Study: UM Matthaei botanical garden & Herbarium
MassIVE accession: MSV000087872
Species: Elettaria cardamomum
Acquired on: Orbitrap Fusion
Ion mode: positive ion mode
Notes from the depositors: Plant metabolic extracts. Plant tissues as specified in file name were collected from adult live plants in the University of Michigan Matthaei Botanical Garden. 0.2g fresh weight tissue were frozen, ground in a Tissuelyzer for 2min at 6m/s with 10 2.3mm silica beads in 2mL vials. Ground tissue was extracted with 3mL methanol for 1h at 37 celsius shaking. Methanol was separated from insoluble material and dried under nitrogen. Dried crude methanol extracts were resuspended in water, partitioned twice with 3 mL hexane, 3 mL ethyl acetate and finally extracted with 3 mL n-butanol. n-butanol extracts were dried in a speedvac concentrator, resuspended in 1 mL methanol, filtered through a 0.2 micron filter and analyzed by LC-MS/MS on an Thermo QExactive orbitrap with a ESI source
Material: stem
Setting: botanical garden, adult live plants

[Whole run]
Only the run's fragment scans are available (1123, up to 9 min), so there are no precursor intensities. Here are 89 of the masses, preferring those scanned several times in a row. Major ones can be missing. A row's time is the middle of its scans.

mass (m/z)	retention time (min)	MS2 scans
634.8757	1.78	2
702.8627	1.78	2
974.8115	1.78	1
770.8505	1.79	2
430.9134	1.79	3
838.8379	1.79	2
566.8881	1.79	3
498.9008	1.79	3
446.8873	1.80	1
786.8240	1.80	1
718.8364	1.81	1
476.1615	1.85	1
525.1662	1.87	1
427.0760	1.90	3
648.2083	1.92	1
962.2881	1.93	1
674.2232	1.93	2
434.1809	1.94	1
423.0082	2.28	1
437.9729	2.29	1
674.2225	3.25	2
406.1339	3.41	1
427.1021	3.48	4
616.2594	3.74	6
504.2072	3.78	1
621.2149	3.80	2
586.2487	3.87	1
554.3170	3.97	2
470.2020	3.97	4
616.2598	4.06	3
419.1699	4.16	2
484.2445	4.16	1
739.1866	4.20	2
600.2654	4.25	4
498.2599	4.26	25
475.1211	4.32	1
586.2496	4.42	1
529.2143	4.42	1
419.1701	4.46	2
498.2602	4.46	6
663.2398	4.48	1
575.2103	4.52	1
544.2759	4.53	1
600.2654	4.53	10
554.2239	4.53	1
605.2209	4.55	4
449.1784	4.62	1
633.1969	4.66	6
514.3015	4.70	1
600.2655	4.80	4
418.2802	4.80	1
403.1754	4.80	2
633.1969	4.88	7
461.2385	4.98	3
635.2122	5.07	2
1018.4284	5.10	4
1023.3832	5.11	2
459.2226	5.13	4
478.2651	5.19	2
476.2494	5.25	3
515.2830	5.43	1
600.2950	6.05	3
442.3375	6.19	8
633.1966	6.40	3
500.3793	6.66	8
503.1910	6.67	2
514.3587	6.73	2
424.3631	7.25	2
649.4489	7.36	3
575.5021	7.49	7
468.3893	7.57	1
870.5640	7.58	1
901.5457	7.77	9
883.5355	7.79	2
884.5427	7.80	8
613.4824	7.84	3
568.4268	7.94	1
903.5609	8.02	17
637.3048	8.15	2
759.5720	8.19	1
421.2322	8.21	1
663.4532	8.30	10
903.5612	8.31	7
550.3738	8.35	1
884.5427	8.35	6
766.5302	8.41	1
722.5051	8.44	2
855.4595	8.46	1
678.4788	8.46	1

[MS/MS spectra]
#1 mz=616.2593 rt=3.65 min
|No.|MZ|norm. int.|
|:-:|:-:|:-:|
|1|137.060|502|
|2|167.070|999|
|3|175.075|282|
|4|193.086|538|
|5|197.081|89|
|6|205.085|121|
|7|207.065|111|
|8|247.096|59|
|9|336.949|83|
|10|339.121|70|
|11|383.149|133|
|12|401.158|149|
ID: Likely formula C28H38O14 ([M+NH4]+, ion C28H42NO14+). Estimated probability 0.99.
Peak assignments:
m/z 137.060 C8H9O2+
m/z 167.070 C9H11O3+
m/z 175.075 C11H11O2+
m/z 193.086 C11H13O3+
m/z 197.081 C10H13O4+
m/z 205.085 C12H13O3+
m/z 207.065 C11H11O4+
m/z 247.096 C14H15O4+

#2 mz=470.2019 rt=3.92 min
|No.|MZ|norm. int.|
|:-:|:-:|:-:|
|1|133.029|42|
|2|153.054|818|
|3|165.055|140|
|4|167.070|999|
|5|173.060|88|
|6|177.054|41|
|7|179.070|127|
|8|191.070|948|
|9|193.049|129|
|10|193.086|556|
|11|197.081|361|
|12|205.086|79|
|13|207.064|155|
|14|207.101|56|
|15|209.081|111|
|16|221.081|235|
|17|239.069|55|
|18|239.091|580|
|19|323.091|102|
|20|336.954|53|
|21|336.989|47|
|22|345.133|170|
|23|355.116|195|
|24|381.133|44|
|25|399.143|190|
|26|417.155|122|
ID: Likely formula C22H28O10 ([M+NH4]+, ion C22H32NO10+). Estimated probability 0.99.
Peak assignments:
m/z 133.029 C8H5O2+
m/z 153.054 C8H9O3+
m/z 165.055 C9H9O3+
m/z 167.070 C9H11O3+
m/z 173.060 C11H9O2+
m/z 177.054 C10H9O3+
m/z 179.070 C10H11O3+
m/z 191.070 C11H11O3+
m/z 193.049 C10H9O4+
m/z 193.086 C11H13O3+
m/z 197.081 C10H13O4+
m/z 205.086 C12H13O3+
m/z 207.064 C11H11O4+
m/z 207.101 C12H15O3+
m/z 209.081 C11H13O4+
m/z 221.081 C12H13O4+
m/z 239.091 C12H15O5+
m/z 323.091 C19H15O5+
m/z 345.133 C19H21O6+
m/z 355.116 C20H19O6+
m/z 381.133 C22H21O6+
m/z 399.143 C22H23O7+
m/z 417.155 C22H25O8+ (loss of 2 H2O + NH3)

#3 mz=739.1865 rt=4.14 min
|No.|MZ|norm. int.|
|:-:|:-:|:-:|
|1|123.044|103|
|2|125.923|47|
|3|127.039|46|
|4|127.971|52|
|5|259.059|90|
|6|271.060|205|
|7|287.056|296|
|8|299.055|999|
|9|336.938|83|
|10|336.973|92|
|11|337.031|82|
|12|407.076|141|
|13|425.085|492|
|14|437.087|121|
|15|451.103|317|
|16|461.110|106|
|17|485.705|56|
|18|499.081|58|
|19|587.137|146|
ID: [M+H]+ of C36H34O17; a weak lead is OCC1OC(OC2C3c4c(O)cc(O)cc4OC2(c2ccc(O)c(O)c2)Oc2cc(O)c4c(c23)OC(c2ccc(O)c(O)c2)C(O)C4)C(O)C(O)C1O or something close to it. Estimated probability 0.52.
Chance of each structure for C36H34O17 [M+H]+:
0.13 OCC1OC(OC2C3c4c(O)cc(O)cc4OC2(c2ccc(O)c(O)c2)Oc2cc(O)c4c(c23)OC(c2ccc(O)c(O)c2)C(O)C4)C(O)C(O)C1O
0.04 OCC1OC(Oc2cc(O)c3c(c2)OC2(c4ccc(O)c(O)c4)Oc4cc(O)c5c(c4C3C2O)OC(c2ccc(O)c(O)c2)C(O)C5)C(O)C(O)C1O (in silico)
0.83 not listed
Peak assignments:
m/z 123.044 C7H7O2+
m/z 127.039 C6H7O3+
m/z 259.059 C14H11O5+
m/z 271.060 C15H11O5+
m/z 287.056 C15H11O6+
m/z 299.055 C16H11O6+
m/z 407.076 C22H15O8+
m/z 425.085 C22H17O9+
m/z 437.087 C23H17O9+
m/z 451.103 C24H19O9+
m/z 461.110 C22H21O11+
m/z 587.137 C35H23O9+

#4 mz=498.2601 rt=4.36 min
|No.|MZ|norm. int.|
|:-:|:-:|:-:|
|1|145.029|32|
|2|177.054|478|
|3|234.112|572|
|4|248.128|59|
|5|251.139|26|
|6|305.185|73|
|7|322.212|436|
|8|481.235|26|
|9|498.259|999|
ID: Neutral formula C27H35N3O6 ([M+H]+); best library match Di-feruloyl-spermidine, SMILES COc1cc(C=CC(=O)NCCCCNCCCNC(=O)C=Cc2ccc(O)c(OC)c2)ccc1O.
Peak assignments:
m/z 145.029 C9H5O2+
m/z 177.054 C10H9O3+ feruloyl acylium
m/z 234.112 C13H16NO3+ (piece *CCCNC(=O)C=Cc1ccc(O)c(OC)c1)
m/z 305.185 C17H25N2O3+ (loss of C10H11NO3)
m/z 322.212 C17H28N3O3+ (loss of C10H8O3)
m/z 498.259 precursor

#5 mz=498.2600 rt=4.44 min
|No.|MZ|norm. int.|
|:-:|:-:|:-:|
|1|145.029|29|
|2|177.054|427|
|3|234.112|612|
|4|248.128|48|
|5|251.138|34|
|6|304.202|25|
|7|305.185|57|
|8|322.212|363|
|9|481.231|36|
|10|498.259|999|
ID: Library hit: Di-feruloyl-spermidine; C27H35N3O6; [M+H]+; COc1cc(C=CC(=O)NCCCCNCCCNC(=O)C=Cc2ccc(O)c(OC)c2)ccc1O.
Peak assignments:
m/z 145.029 C9H5O2+
m/z 177.054 C10H9O3+ feruloyl acylium
m/z 234.112 C13H16NO3+ (piece *CCCNC(=O)C=Cc1ccc(O)c(OC)c1)
m/z 305.185 C17H25N2O3+ (loss of C10H11NO3)
m/z 322.212 C17H28N3O3+ (loss of C10H8O3)
m/z 498.259 precursor

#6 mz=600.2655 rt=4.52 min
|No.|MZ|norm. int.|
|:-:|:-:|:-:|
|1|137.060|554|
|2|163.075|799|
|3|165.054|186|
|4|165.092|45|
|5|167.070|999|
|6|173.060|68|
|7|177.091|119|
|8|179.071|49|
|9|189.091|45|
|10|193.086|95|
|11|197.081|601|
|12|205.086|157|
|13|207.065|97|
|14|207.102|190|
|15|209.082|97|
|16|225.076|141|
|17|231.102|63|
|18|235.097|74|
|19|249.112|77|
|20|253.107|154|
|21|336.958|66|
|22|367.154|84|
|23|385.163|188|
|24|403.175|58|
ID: Likely formula C28H38O13 ([M+NH4]+, ion C28H42NO13+). Estimated probability 0.97.
Peak assignments:
m/z 137.060 C8H9O2+
m/z 163.075 C10H11O2+
m/z 165.054 C9H9O3+
m/z 165.092 C10H13O2+
m/z 167.070 C9H11O3+
m/z 173.060 C11H9O2+
m/z 177.091 C11H13O2+
m/z 179.071 C10H11O3+
m/z 189.091 C12H13O2+
m/z 193.086 C11H13O3+
m/z 197.081 C10H13O4+
m/z 205.086 C12H13O3+
m/z 207.065 C11H11O4+
m/z 207.102 C12H15O3+
m/z 209.082 C11H13O4+
m/z 225.076 C11H13O5+
m/z 231.102 C14H15O3+
m/z 235.097 C13H15O4+
m/z 249.112 C14H17O4+
m/z 253.107 C13H17O5+
m/z 403.175 C22H27O7+ (loss of C6H15NO6)

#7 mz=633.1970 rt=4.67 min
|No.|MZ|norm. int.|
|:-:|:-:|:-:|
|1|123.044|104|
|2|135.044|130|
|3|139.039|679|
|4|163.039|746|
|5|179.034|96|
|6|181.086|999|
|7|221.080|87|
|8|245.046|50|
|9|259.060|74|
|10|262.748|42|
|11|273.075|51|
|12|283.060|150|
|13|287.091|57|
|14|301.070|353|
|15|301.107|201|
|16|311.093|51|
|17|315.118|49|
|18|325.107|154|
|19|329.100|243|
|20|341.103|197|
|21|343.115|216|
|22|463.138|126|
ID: Likely formula C34H32O12 ([M+H]+, ion C34H33O12+). Estimated probability 0.97.
Peak assignments:
m/z 123.044 C7H7O2+
m/z 135.044 C8H7O2+
m/z 139.039 C7H7O3+
m/z 163.039 C9H7O3+
m/z 179.034 C9H7O4+
m/z 181.086 C10H13O3+
m/z 221.080 C12H13O4+
m/z 259.060 C14H11O5+
m/z 273.075 C15H13O5+
m/z 283.060 C16H11O5+
m/z 287.091 C16H15O5+
m/z 301.070 C16H13O6+
m/z 301.107 C17H17O5+
m/z 315.118 C25H15+
m/z 325.107 C19H17O5+
m/z 341.103 C19H17O6+
m/z 463.138 C26H23O8+ (loss of C8H10O4)

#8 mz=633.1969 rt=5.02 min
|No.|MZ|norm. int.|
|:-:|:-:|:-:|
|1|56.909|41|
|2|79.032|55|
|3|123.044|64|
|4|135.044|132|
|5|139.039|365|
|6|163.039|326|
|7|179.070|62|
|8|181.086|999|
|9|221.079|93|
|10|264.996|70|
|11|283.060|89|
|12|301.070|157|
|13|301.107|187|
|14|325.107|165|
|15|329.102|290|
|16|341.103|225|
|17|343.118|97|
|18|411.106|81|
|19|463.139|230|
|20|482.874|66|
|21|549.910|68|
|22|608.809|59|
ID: Likely formula C34H32O12 ([M+H]+, ion C34H33O12+). Estimated probability 0.94.
Peak assignments:
m/z 123.044 C7H7O2+
m/z 135.044 C8H7O2+
m/z 139.039 C7H7O3+
m/z 163.039 C9H7O3+
m/z 179.070 C10H11O3+
m/z 181.086 C10H13O3+
m/z 283.060 C16H11O5+
m/z 301.070 C16H13O6+
m/z 301.107 C17H17O5+
m/z 325.107 C19H17O5+
m/z 329.102 C18H17O6+
m/z 341.103 C19H17O6+
m/z 343.118 C19H19O6+
m/z 411.106 C22H19O8+
m/z 463.139 C26H23O8+ (loss of C8H10O4)

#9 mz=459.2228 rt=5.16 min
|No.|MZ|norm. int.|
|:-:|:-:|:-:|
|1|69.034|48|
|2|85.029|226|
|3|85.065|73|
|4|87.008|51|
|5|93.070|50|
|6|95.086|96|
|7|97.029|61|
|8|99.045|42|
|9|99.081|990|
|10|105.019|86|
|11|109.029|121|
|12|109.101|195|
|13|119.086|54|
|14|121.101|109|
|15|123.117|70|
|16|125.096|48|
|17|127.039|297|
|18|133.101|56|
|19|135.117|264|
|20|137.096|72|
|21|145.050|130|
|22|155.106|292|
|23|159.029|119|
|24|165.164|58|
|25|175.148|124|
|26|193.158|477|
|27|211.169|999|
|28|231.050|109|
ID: Likely formula C22H34O10 ([M+H]+, ion C22H35O10+). Estimated probability 0.84.
Peak assignments:
m/z 69.034 C4H5O+
m/z 85.029 C4H5O2+
m/z 85.065 C5H9O+
m/z 87.008 C3H3O3+
m/z 93.070 C7H9+
m/z 95.086 C7H11+
m/z 97.029 C5H5O2+
m/z 99.045 C5H7O2+
m/z 99.081 C6H11O+
m/z 105.019 C3H5O4+
m/z 109.029 C6H5O2+
m/z 109.101 C8H13+
m/z 119.086 C9H11+
m/z 121.101 C9H13+
m/z 123.117 C9H15+
m/z 125.096 C8H13O+
m/z 127.039 C6H7O3+
m/z 133.101 C10H13+
m/z 135.117 C10H15+
m/z 137.096 C9H13O+
m/z 145.050 C6H9O4+
m/z 155.106 C9H15O2+
m/z 159.029 C6H7O5+
m/z 165.164 C12H21+
m/z 175.148 C13H19+
m/z 193.158 C13H21O+
m/z 211.169 C13H23O2+
m/z 231.050 C9H11O7+

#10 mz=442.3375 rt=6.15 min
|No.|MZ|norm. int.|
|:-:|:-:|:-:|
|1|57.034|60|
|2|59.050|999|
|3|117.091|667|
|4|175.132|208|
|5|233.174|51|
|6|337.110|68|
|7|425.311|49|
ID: Likely PPG (7), CC(O)COC(C)COC(C)COC(C)COC(C)COC(C)COC(C)CO (C21H44O8, [M+NH4]+). Estimated probability 0.86.
Chance of each structure for C21H44O8 [M+NH4]+:
0.86 PPG (7), CC(O)COC(C)COC(C)COC(C)COC(C)COC(C)COC(C)CO
0.03 CC(O)COCC(C)OCC(C)OCC(C)OCC(C)OCC(C)OCC(C)O
0.11 not listed
Peak assignments:
m/z 57.034 C3H5O+
m/z 59.050 C3H7O+
m/z 117.091 C6H13O2+
m/z 175.132 C9H19O3+
m/z 233.174 C12H25O4+
m/z 425.311 C21H45O8+ (loss of NH3)

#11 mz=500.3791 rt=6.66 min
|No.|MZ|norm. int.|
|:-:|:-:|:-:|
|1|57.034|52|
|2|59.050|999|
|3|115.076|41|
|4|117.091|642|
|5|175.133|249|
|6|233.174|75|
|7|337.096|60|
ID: Likely PPG (8), CC(O)COC(C)COC(C)COC(C)COC(C)COC(C)COC(C)COC(C)CO (C24H50O9, [M+NH4]+). Estimated probability 0.72.
Chance of each structure for C24H50O9 [M+NH4]+:
0.72 PPG (8), CC(O)COC(C)COC(C)COC(C)COC(C)COC(C)COC(C)COC(C)CO
0.06 CC(O)COC(C)COC(C)COC(C)COCC(C)OCC(C)OCC(C)OCC(C)O
0.22 not listed
Peak assignments:
m/z 57.034 C3H5O+
m/z 59.050 C3H7O+
m/z 115.076 C6H11O2+
m/z 117.091 C6H13O2+
m/z 175.133 C9H19O3+
m/z 233.174 C12H25O4+

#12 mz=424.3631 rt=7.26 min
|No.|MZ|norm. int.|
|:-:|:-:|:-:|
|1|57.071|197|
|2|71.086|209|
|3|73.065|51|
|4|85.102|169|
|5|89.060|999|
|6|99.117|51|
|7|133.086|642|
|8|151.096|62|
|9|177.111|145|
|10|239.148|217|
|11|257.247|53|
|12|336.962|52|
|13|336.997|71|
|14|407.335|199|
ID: Laureth-5, CCCCCCCCCCCCOCCOCCOCCOCCOCCO or a close isomer (C22H46O6, [M+NH4]+). Estimated probability 0.92. Class: Organooxygen compounds.
Chance of each structure for C22H46O6 [M+NH4]+:
0.40 Laureth-5, CCCCCCCCCCCCOCCOCCOCCOCCOCCO
0.60 not listed
Peak assignments:
m/z 57.071 C4H9+
m/z 71.086 C5H11+
m/z 73.065 C4H9O+
m/z 85.102 C6H13+
m/z 99.117 C7H15+
m/z 151.096 C6H15O4+
m/z 239.148 C10H23O6+ (loss of C12H27N)

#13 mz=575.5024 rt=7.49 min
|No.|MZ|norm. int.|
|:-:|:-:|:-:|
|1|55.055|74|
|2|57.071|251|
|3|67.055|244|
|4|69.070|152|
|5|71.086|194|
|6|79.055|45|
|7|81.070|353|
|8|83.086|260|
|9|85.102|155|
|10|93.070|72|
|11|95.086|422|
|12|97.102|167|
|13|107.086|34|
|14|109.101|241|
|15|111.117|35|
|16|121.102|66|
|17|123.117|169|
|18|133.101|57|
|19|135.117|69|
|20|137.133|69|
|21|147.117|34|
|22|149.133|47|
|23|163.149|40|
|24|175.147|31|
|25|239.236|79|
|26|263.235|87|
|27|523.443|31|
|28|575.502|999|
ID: Likely formula C37H68O5 ([M+H-H2O]+, ion C37H67O4+). Estimated probability 0.95.
Peak assignments:
m/z 55.055 C4H7+
m/z 57.071 C4H9+
m/z 67.055 C5H7+
m/z 69.070 C5H9+
m/z 71.086 C5H11+
m/z 79.055 C6H7+
m/z 81.070 C6H9+
m/z 83.086 C6H11+
m/z 85.102 C6H13+
m/z 93.070 C7H9+
m/z 95.086 C7H11+
m/z 97.102 C7H13+
m/z 107.086 C8H11+
m/z 109.101 C8H13+
m/z 111.117 C8H15+
m/z 121.102 C9H13+
m/z 123.117 C9H15+
m/z 133.101 C10H13+
m/z 135.117 C10H15+
m/z 137.133 C10H17+
m/z 147.117 C11H15+
m/z 149.133 C11H17+
m/z 163.149 C12H19+
m/z 175.147 C13H19+
m/z 239.236 C16H31O+
m/z 575.502 precursor

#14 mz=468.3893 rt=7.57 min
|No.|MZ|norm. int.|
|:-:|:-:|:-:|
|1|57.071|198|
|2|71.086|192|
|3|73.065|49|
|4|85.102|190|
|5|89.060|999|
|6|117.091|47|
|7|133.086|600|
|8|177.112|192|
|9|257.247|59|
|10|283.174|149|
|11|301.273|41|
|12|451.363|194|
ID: [M+NH4]+ of C24H50O7; a weak lead is Hexaethylene glycol monododecyl ether, CCCCCCCCCCCCOCCOCCOCCOCCOCCOCCO or something close to it. Estimated probability 0.57.
Peak assignments:
m/z 57.071 C4H9+
m/z 71.086 C5H11+
m/z 73.065 C4H9O+
m/z 85.102 C6H13+
m/z 117.091 C6H13O2+
m/z 257.247 C16H33O2+
m/z 283.174 C12H27O7+ (loss of C12H27N)
m/z 451.363 C24H51O7+ (loss of NH3)

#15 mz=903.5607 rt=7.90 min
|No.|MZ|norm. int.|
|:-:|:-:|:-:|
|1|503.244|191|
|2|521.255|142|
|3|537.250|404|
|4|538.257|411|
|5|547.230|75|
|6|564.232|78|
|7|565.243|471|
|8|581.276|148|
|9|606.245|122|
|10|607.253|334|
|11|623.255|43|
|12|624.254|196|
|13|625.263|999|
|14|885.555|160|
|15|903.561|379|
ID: [M+H]+ of C55H74N4O7; a weak lead is C=Cc1c(C)c2cc3nc(c4c5nc(cc6[nH]c(cc1[nH]2)c(C)c6CC)C(C)=C5C(=O)OC4(O)C(=O)OC)C(CCC(=O)OCC=C(C)CCCC(C)CCCC(C)CCCC(C)C)C3C or something close to it. Estimated probability 0.63.
Peak assignments:
m/z 537.250 C32H33N4O4+
m/z 565.243 C33H33N4O5+
m/z 581.276 C34H37N4O5+
m/z 606.245 C35H34N4O6+•
m/z 607.253 C35H35N4O6+
m/z 625.263 C35H37N4O7+
m/z 885.555 C55H73N4O6+ (loss of H2O)
m/z 903.561 precursor

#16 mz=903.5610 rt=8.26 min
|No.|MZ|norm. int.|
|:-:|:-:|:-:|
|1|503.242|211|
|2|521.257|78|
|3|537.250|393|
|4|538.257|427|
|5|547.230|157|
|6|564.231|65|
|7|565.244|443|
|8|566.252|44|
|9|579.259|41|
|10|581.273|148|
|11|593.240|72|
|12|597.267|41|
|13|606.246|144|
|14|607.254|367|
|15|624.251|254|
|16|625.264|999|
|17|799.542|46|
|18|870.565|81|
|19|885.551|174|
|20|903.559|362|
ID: [M+H]+ of C55H74N4O7; a weak lead is C=Cc1c(C)c2cc3nc(c4c5nc(cc6[nH]c(cc1[nH]2)c(C)c6CC)C(C)=C5C(=O)OC4(O)C(=O)OC)C(CCC(=O)OCC=C(C)CCCC(C)CCCC(C)CCCC(C)C)C3C or something close to it. Estimated probability 0.62.
Peak assignments:
m/z 521.257 C32H33N4O3+
m/z 537.250 C32H33N4O4+
m/z 547.230 C30H33N3O7+•
m/z 565.244 C33H33N4O5+
m/z 566.252 C35H36NO6+
m/z 579.259 C34H35N4O5+
m/z 581.273 C34H37N4O5+
m/z 593.240 C34H33N4O6+
m/z 606.246 C37H36NO7+
m/z 607.254 C35H35N4O6+
m/z 625.264 C35H37N4O7+
m/z 799.542 C53H71N2O4+ (loss of C2H4N2O3)
m/z 885.551 C55H73N4O6+ (loss of H2O)
m/z 903.559 precursor

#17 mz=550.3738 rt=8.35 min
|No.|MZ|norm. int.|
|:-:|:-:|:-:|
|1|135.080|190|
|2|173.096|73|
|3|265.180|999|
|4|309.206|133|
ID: Tentatively CCCCOCCOCC(O)COc1ccc(C(C)(C)c2ccc(OCC(O)COCCCC)cc2)cc1 (C31H48O7, [M+NH4]+). Estimated probability 0.65.
Chance of each structure for C31H48O7 [M+NH4]+:
0.65 CCCCOCCOCC(O)COc1ccc(C(C)(C)c2ccc(OCC(O)COCCCC)cc2)cc1
0.03 CC(C)COCCOCC(O)COc1ccc(C(C)(C)c2ccc(OCC(O)COCC(C)C)cc2)cc1 (in silico)
0.32 not listed
Peak assignments:
m/z 135.080 C9H11O+
m/z 173.096 C12H13O+
m/z 265.180 C16H25O3+
m/z 309.206 C18H29O4+

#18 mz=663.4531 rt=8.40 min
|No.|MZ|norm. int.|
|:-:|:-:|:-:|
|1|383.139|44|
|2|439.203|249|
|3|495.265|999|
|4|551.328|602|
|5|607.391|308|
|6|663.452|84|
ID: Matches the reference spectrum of Tris(2,4-di-tert-butylphenyl)phosphate. Formula C42H63O4P, ion [M+H]+, structure CC(C)(C)c1ccc(OP(=O)(Oc2ccc(C(C)(C)C)cc2C(C)(C)C)Oc2ccc(C(C)(C)C)cc2C(C)(C)C)c(C(C)(C)C)c1.
Peak assignments:
m/z 383.139 C22H24O4P+
m/z 439.203 C26H32O4P+
m/z 495.265 C30H40O4P+ (loss of C12H24)
m/z 551.328 C34H48O4P+ (loss of C8H16)
m/z 607.391 C38H56O4P+ (loss of C4H8)
m/z 663.452 precursor

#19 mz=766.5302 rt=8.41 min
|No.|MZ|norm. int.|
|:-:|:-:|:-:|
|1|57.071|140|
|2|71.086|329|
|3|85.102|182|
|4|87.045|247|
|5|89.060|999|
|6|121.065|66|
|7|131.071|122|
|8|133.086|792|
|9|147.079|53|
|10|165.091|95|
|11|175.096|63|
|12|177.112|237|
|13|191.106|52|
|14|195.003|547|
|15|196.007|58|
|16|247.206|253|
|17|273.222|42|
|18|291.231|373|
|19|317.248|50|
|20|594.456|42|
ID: [M+NH4]+ of C39H72O13; a weak lead is CCCCCCCCCc1ccc(OCCOCCOCCOCCOCCOCCOCCOCCOCCOCCOCCOCCO)cc1 or something close to it. Estimated probability 0.53.
Chance of each structure for C39H72O13 [M+NH4]+:
0.34 CCCCCCCCCc1ccc(OCCOCCOCCOCCOCCOCCOCCOCCOCCOCCOCCOCCO)cc1
0.10 CCCCCCC(C)(C)c1ccc(OCCOCCOCCOCCOCCOCCOCCOCCOCCOCCOCCOCCO)cc1
0.06 CCC(C)CCC(CC)c1ccc(OCCOCCOCCOCCOCCOCCOCCOCCOCCOCCOCCOCCO)cc1
0.03 CCCCC(CCCC)c1ccc(OCCOCCOCCOCCOCCOCCOCCOCCOCCOCCOCCOCCO)cc1
0.47 not listed
Peak assignments:
m/z 57.071 C4H9+
m/z 71.086 C5H11+
m/z 85.102 C6H13+
m/z 87.045 C4H7O2+
m/z 89.060 C4H9O2+
m/z 121.065 C8H9O+
m/z 131.071 C6H11O3+
m/z 133.086 C6H13O3+
m/z 165.091 C10H13O2+
m/z 175.096 C8H15O4+
m/z 177.112 C8H17O4+
m/z 191.106 C12H15O2+
m/z 247.206 C17H27O+
m/z 273.222 C19H29O+
m/z 291.231 C19H31O2+
m/z 317.248 C21H33O2+
m/z 594.456 C31H64NO9+ (loss of C8H12O4)

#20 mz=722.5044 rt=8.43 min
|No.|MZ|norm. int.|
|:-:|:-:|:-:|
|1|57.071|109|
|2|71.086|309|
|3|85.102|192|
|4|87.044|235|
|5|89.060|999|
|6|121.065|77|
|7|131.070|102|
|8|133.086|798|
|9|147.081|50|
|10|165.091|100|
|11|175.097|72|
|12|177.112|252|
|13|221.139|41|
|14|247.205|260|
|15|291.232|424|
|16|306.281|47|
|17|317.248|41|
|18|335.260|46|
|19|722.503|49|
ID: [M+NH4]+ of C37H68O12; a weak lead is CCCCCCCCCc1ccc(OCCOCCOCCOCCOCCOCCOCCOCCOCCOCCOCCO)cc1 or something close to it. Estimated probability 0.52.
Chance of each structure for C37H68O12 [M+NH4]+:
0.37 CCCCCCCCCc1ccc(OCCOCCOCCOCCOCCOCCOCCOCCOCCOCCOCCO)cc1
0.11 CCCCCCC(C)(C)c1ccc(OCCOCCOCCOCCOCCOCCOCCOCCOCCOCCOCCO)cc1
0.06 CCC(C)CCC(CC)c1ccc(OCCOCCOCCOCCOCCOCCOCCOCCOCCOCCOCCO)cc1
0.46 not listed
Peak assignments:
m/z 57.071 C4H9+
m/z 71.086 C5H11+
m/z 85.102 C6H13+
m/z 87.044 C4H7O2+
m/z 89.060 C4H9O2+
m/z 121.065 C8H9O+
m/z 131.070 C6H11O3+
m/z 133.086 C6H13O3+
m/z 147.081 C10H11O+
m/z 165.091 C10H13O2+
m/z 175.097 C8H15O4+
m/z 177.112 C8H17O4+
m/z 221.139 C10H21O5+
m/z 247.205 C17H27O+
m/z 291.232 C19H31O2+
m/z 317.248 C21H33O2+
m/z 335.260 C21H35O3+
m/z 722.503 precursor

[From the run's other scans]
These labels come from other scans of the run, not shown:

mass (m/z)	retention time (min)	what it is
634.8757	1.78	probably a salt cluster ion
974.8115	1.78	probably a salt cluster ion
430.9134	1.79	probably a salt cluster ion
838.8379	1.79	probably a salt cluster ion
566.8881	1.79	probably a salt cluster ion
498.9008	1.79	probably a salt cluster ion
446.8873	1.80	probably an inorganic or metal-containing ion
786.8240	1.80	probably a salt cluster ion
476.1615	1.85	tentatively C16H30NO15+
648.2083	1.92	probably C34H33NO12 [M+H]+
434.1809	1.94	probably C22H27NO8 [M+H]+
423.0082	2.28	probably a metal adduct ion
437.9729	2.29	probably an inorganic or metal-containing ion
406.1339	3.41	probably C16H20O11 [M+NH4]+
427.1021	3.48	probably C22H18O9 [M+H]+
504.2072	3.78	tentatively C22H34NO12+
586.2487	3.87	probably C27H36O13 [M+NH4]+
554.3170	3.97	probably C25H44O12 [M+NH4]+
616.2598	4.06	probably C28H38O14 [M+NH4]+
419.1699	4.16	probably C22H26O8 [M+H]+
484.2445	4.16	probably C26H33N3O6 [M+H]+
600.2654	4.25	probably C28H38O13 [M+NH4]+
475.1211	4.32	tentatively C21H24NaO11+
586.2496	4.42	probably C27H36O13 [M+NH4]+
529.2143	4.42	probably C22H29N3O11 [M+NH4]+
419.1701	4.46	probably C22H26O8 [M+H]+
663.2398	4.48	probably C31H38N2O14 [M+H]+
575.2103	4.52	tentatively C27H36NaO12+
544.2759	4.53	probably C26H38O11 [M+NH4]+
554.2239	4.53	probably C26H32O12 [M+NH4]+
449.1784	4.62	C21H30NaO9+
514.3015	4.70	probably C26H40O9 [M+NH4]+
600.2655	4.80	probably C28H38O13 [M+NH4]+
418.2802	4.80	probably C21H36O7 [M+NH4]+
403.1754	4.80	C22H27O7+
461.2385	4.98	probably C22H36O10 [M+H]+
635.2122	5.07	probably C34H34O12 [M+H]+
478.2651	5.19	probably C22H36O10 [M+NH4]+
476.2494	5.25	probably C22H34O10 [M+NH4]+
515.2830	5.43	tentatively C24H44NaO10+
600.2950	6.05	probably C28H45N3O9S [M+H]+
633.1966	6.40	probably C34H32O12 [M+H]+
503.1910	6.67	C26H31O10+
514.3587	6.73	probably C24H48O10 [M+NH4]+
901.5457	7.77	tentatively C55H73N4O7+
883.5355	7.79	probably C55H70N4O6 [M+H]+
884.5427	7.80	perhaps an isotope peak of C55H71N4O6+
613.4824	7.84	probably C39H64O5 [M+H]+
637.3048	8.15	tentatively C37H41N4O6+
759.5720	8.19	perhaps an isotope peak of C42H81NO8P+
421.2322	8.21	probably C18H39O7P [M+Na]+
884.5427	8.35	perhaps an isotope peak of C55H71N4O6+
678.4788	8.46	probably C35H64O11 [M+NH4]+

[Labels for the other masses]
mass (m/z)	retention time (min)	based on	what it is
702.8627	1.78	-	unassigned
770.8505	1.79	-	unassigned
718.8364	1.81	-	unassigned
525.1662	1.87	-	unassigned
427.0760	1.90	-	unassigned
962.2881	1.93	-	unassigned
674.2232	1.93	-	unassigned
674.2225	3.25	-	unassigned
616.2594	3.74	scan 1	probably C28H38O14 [M+NH4]+
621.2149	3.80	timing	probably [M+Na]+ of the molecule that gives 616.2594 (C28H38O14)
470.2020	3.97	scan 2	probably C22H28O10 [M+NH4]+
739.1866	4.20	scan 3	tentatively OCC1OC(OC2C3c4c(O)cc(O)cc4OC2(c2ccc(O)c(O)c2)Oc2cc(O)c4c(c23)OC(c2ccc(O)c(O)c2)C(O)C4)C(O)C(O)C1O or an isomer, C36H34O17 [M+H]+
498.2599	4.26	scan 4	putatively Di-feruloyl-spermidine, C27H35N3O6 [M+H]+
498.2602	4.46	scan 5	putatively Di-feruloyl-spermidine, C27H35N3O6 [M+H]+
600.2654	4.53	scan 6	probably C28H38O13 [M+NH4]+
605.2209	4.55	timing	probably [M+Na]+ of the molecule that gives 600.2654 (C28H38O13)
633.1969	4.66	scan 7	probably C34H32O12 [M+H]+
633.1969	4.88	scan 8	probably C34H32O12 [M+H]+
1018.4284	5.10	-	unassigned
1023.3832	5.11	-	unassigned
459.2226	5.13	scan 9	probably C22H34O10 [M+H]+
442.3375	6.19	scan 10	likely PPG (7), C21H44O8 [M+NH4]+, usually a lab contaminant
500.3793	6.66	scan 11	likely PPG (8), C24H50O9 [M+NH4]+, usually a lab contaminant
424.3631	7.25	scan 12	Laureth-5 or an isomer, C22H46O6 [M+NH4]+, usually a lab contaminant
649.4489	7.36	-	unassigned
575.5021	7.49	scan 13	probably C37H68O5 [M+H-H2O]+
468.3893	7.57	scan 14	tentatively Hexaethylene glycol monododecyl ether or an isomer, C24H50O7 [M+NH4]+, usually a lab contaminant
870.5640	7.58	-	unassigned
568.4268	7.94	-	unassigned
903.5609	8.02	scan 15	tentatively C=Cc1c(C)c2cc3nc(c4c5nc(cc6[nH]c(cc1[nH]2)c(C)c6CC)C(C)=C5C(=O)OC4(O)C(=O)OC)C(CCC(=O)OCC=C(C)CCCC(C)CCCC(C)CCCC(C)C)C3C or an isomer, C55H74N4O7 [M+H]+
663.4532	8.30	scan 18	putatively Tris(2,4-di-tert-butylphenyl)phosphate, C42H63O4P [M+H]+, usually a lab contaminant
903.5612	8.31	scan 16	tentatively C=Cc1c(C)c2cc3nc(c4c5nc(cc6[nH]c(cc1[nH]2)c(C)c6CC)C(C)=C5C(=O)OC4(O)C(=O)OC)C(CCC(=O)OCC=C(C)CCCC(C)CCCC(C)CCCC(C)C)C3C or an isomer, C55H74N4O7 [M+H]+
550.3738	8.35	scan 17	tentatively CCCCOCCOCC(O)COc1ccc(C(C)(C)c2ccc(OCC(O)COCCCC)cc2)cc1, C31H48O7 [M+NH4]+, usually a lab contaminant
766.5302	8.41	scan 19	tentatively CCCCCCCCCc1ccc(OCCOCCOCCOCCOCCOCCOCCOCCOCCOCCOCCOCCO)cc1 or an isomer, C39H72O13 [M+NH4]+, usually a lab contaminant
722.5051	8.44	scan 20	tentatively CCCCCCCCCc1ccc(OCCOCCOCCOCCOCCOCCOCCOCCOCCOCCOCCO)cc1 or an isomer, C37H68O12 [M+NH4]+, usually a lab contaminant
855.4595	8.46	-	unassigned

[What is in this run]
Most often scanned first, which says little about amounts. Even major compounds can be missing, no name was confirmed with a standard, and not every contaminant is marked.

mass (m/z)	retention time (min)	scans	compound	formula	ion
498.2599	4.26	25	putatively Di-feruloyl-spermidine	C27H35N3O6	[M+H]+
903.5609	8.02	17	tentatively C=Cc1c(C)c2cc3nc(c4c5nc(cc6[nH]c(cc1[nH]2)c(C)c6CC)C(C)=C5C(=O)OC4(O)C(=O)OC)C(CCC(=O)OCC=C(C)CCCC(C)CCCC(C)CCCC(C)C)C3C or an isomer	C55H74N4O7	[M+H]+
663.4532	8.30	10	putatively Tris(2,4-di-tert-butylphenyl)phosphate, usually a lab contaminant	C42H63O4P	[M+H]+
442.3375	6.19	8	likely PPG (7), usually a lab contaminant	C21H44O8	[M+NH4]+
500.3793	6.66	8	likely PPG (8), usually a lab contaminant	C24H50O9	[M+NH4]+
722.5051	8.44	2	tentatively CCCCCCCCCc1ccc(OCCOCCOCCOCCOCCOCCOCCOCCOCCOCCOCCO)cc1 or an isomer, usually a lab contaminant	C37H68O12	[M+NH4]+
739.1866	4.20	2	tentatively OCC1OC(OC2C3c4c(O)cc(O)cc4OC2(c2ccc(O)c(O)c2)Oc2cc(O)c4c(c23)OC(c2ccc(O)c(O)c2)C(O)C4)C(O)C(O)C1O or an isomer	C36H34O17	[M+H]+
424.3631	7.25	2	Laureth-5 or an isomer, usually a lab contaminant	C22H46O6	[M+NH4]+
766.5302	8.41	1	tentatively CCCCCCCCCc1ccc(OCCOCCOCCOCCOCCOCCOCCOCCOCCOCCOCCOCCO)cc1 or an isomer, usually a lab contaminant	C39H72O13	[M+NH4]+
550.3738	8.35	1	tentatively CCCCOCCOCC(O)COc1ccc(C(C)(C)c2ccc(OCC(O)COCCCC)cc2)cc1, usually a lab contaminant	C31H48O7	[M+NH4]+
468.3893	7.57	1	tentatively Hexaethylene glycol monododecyl ether or an isomer, usually a lab contaminant	C24H50O7	[M+NH4]+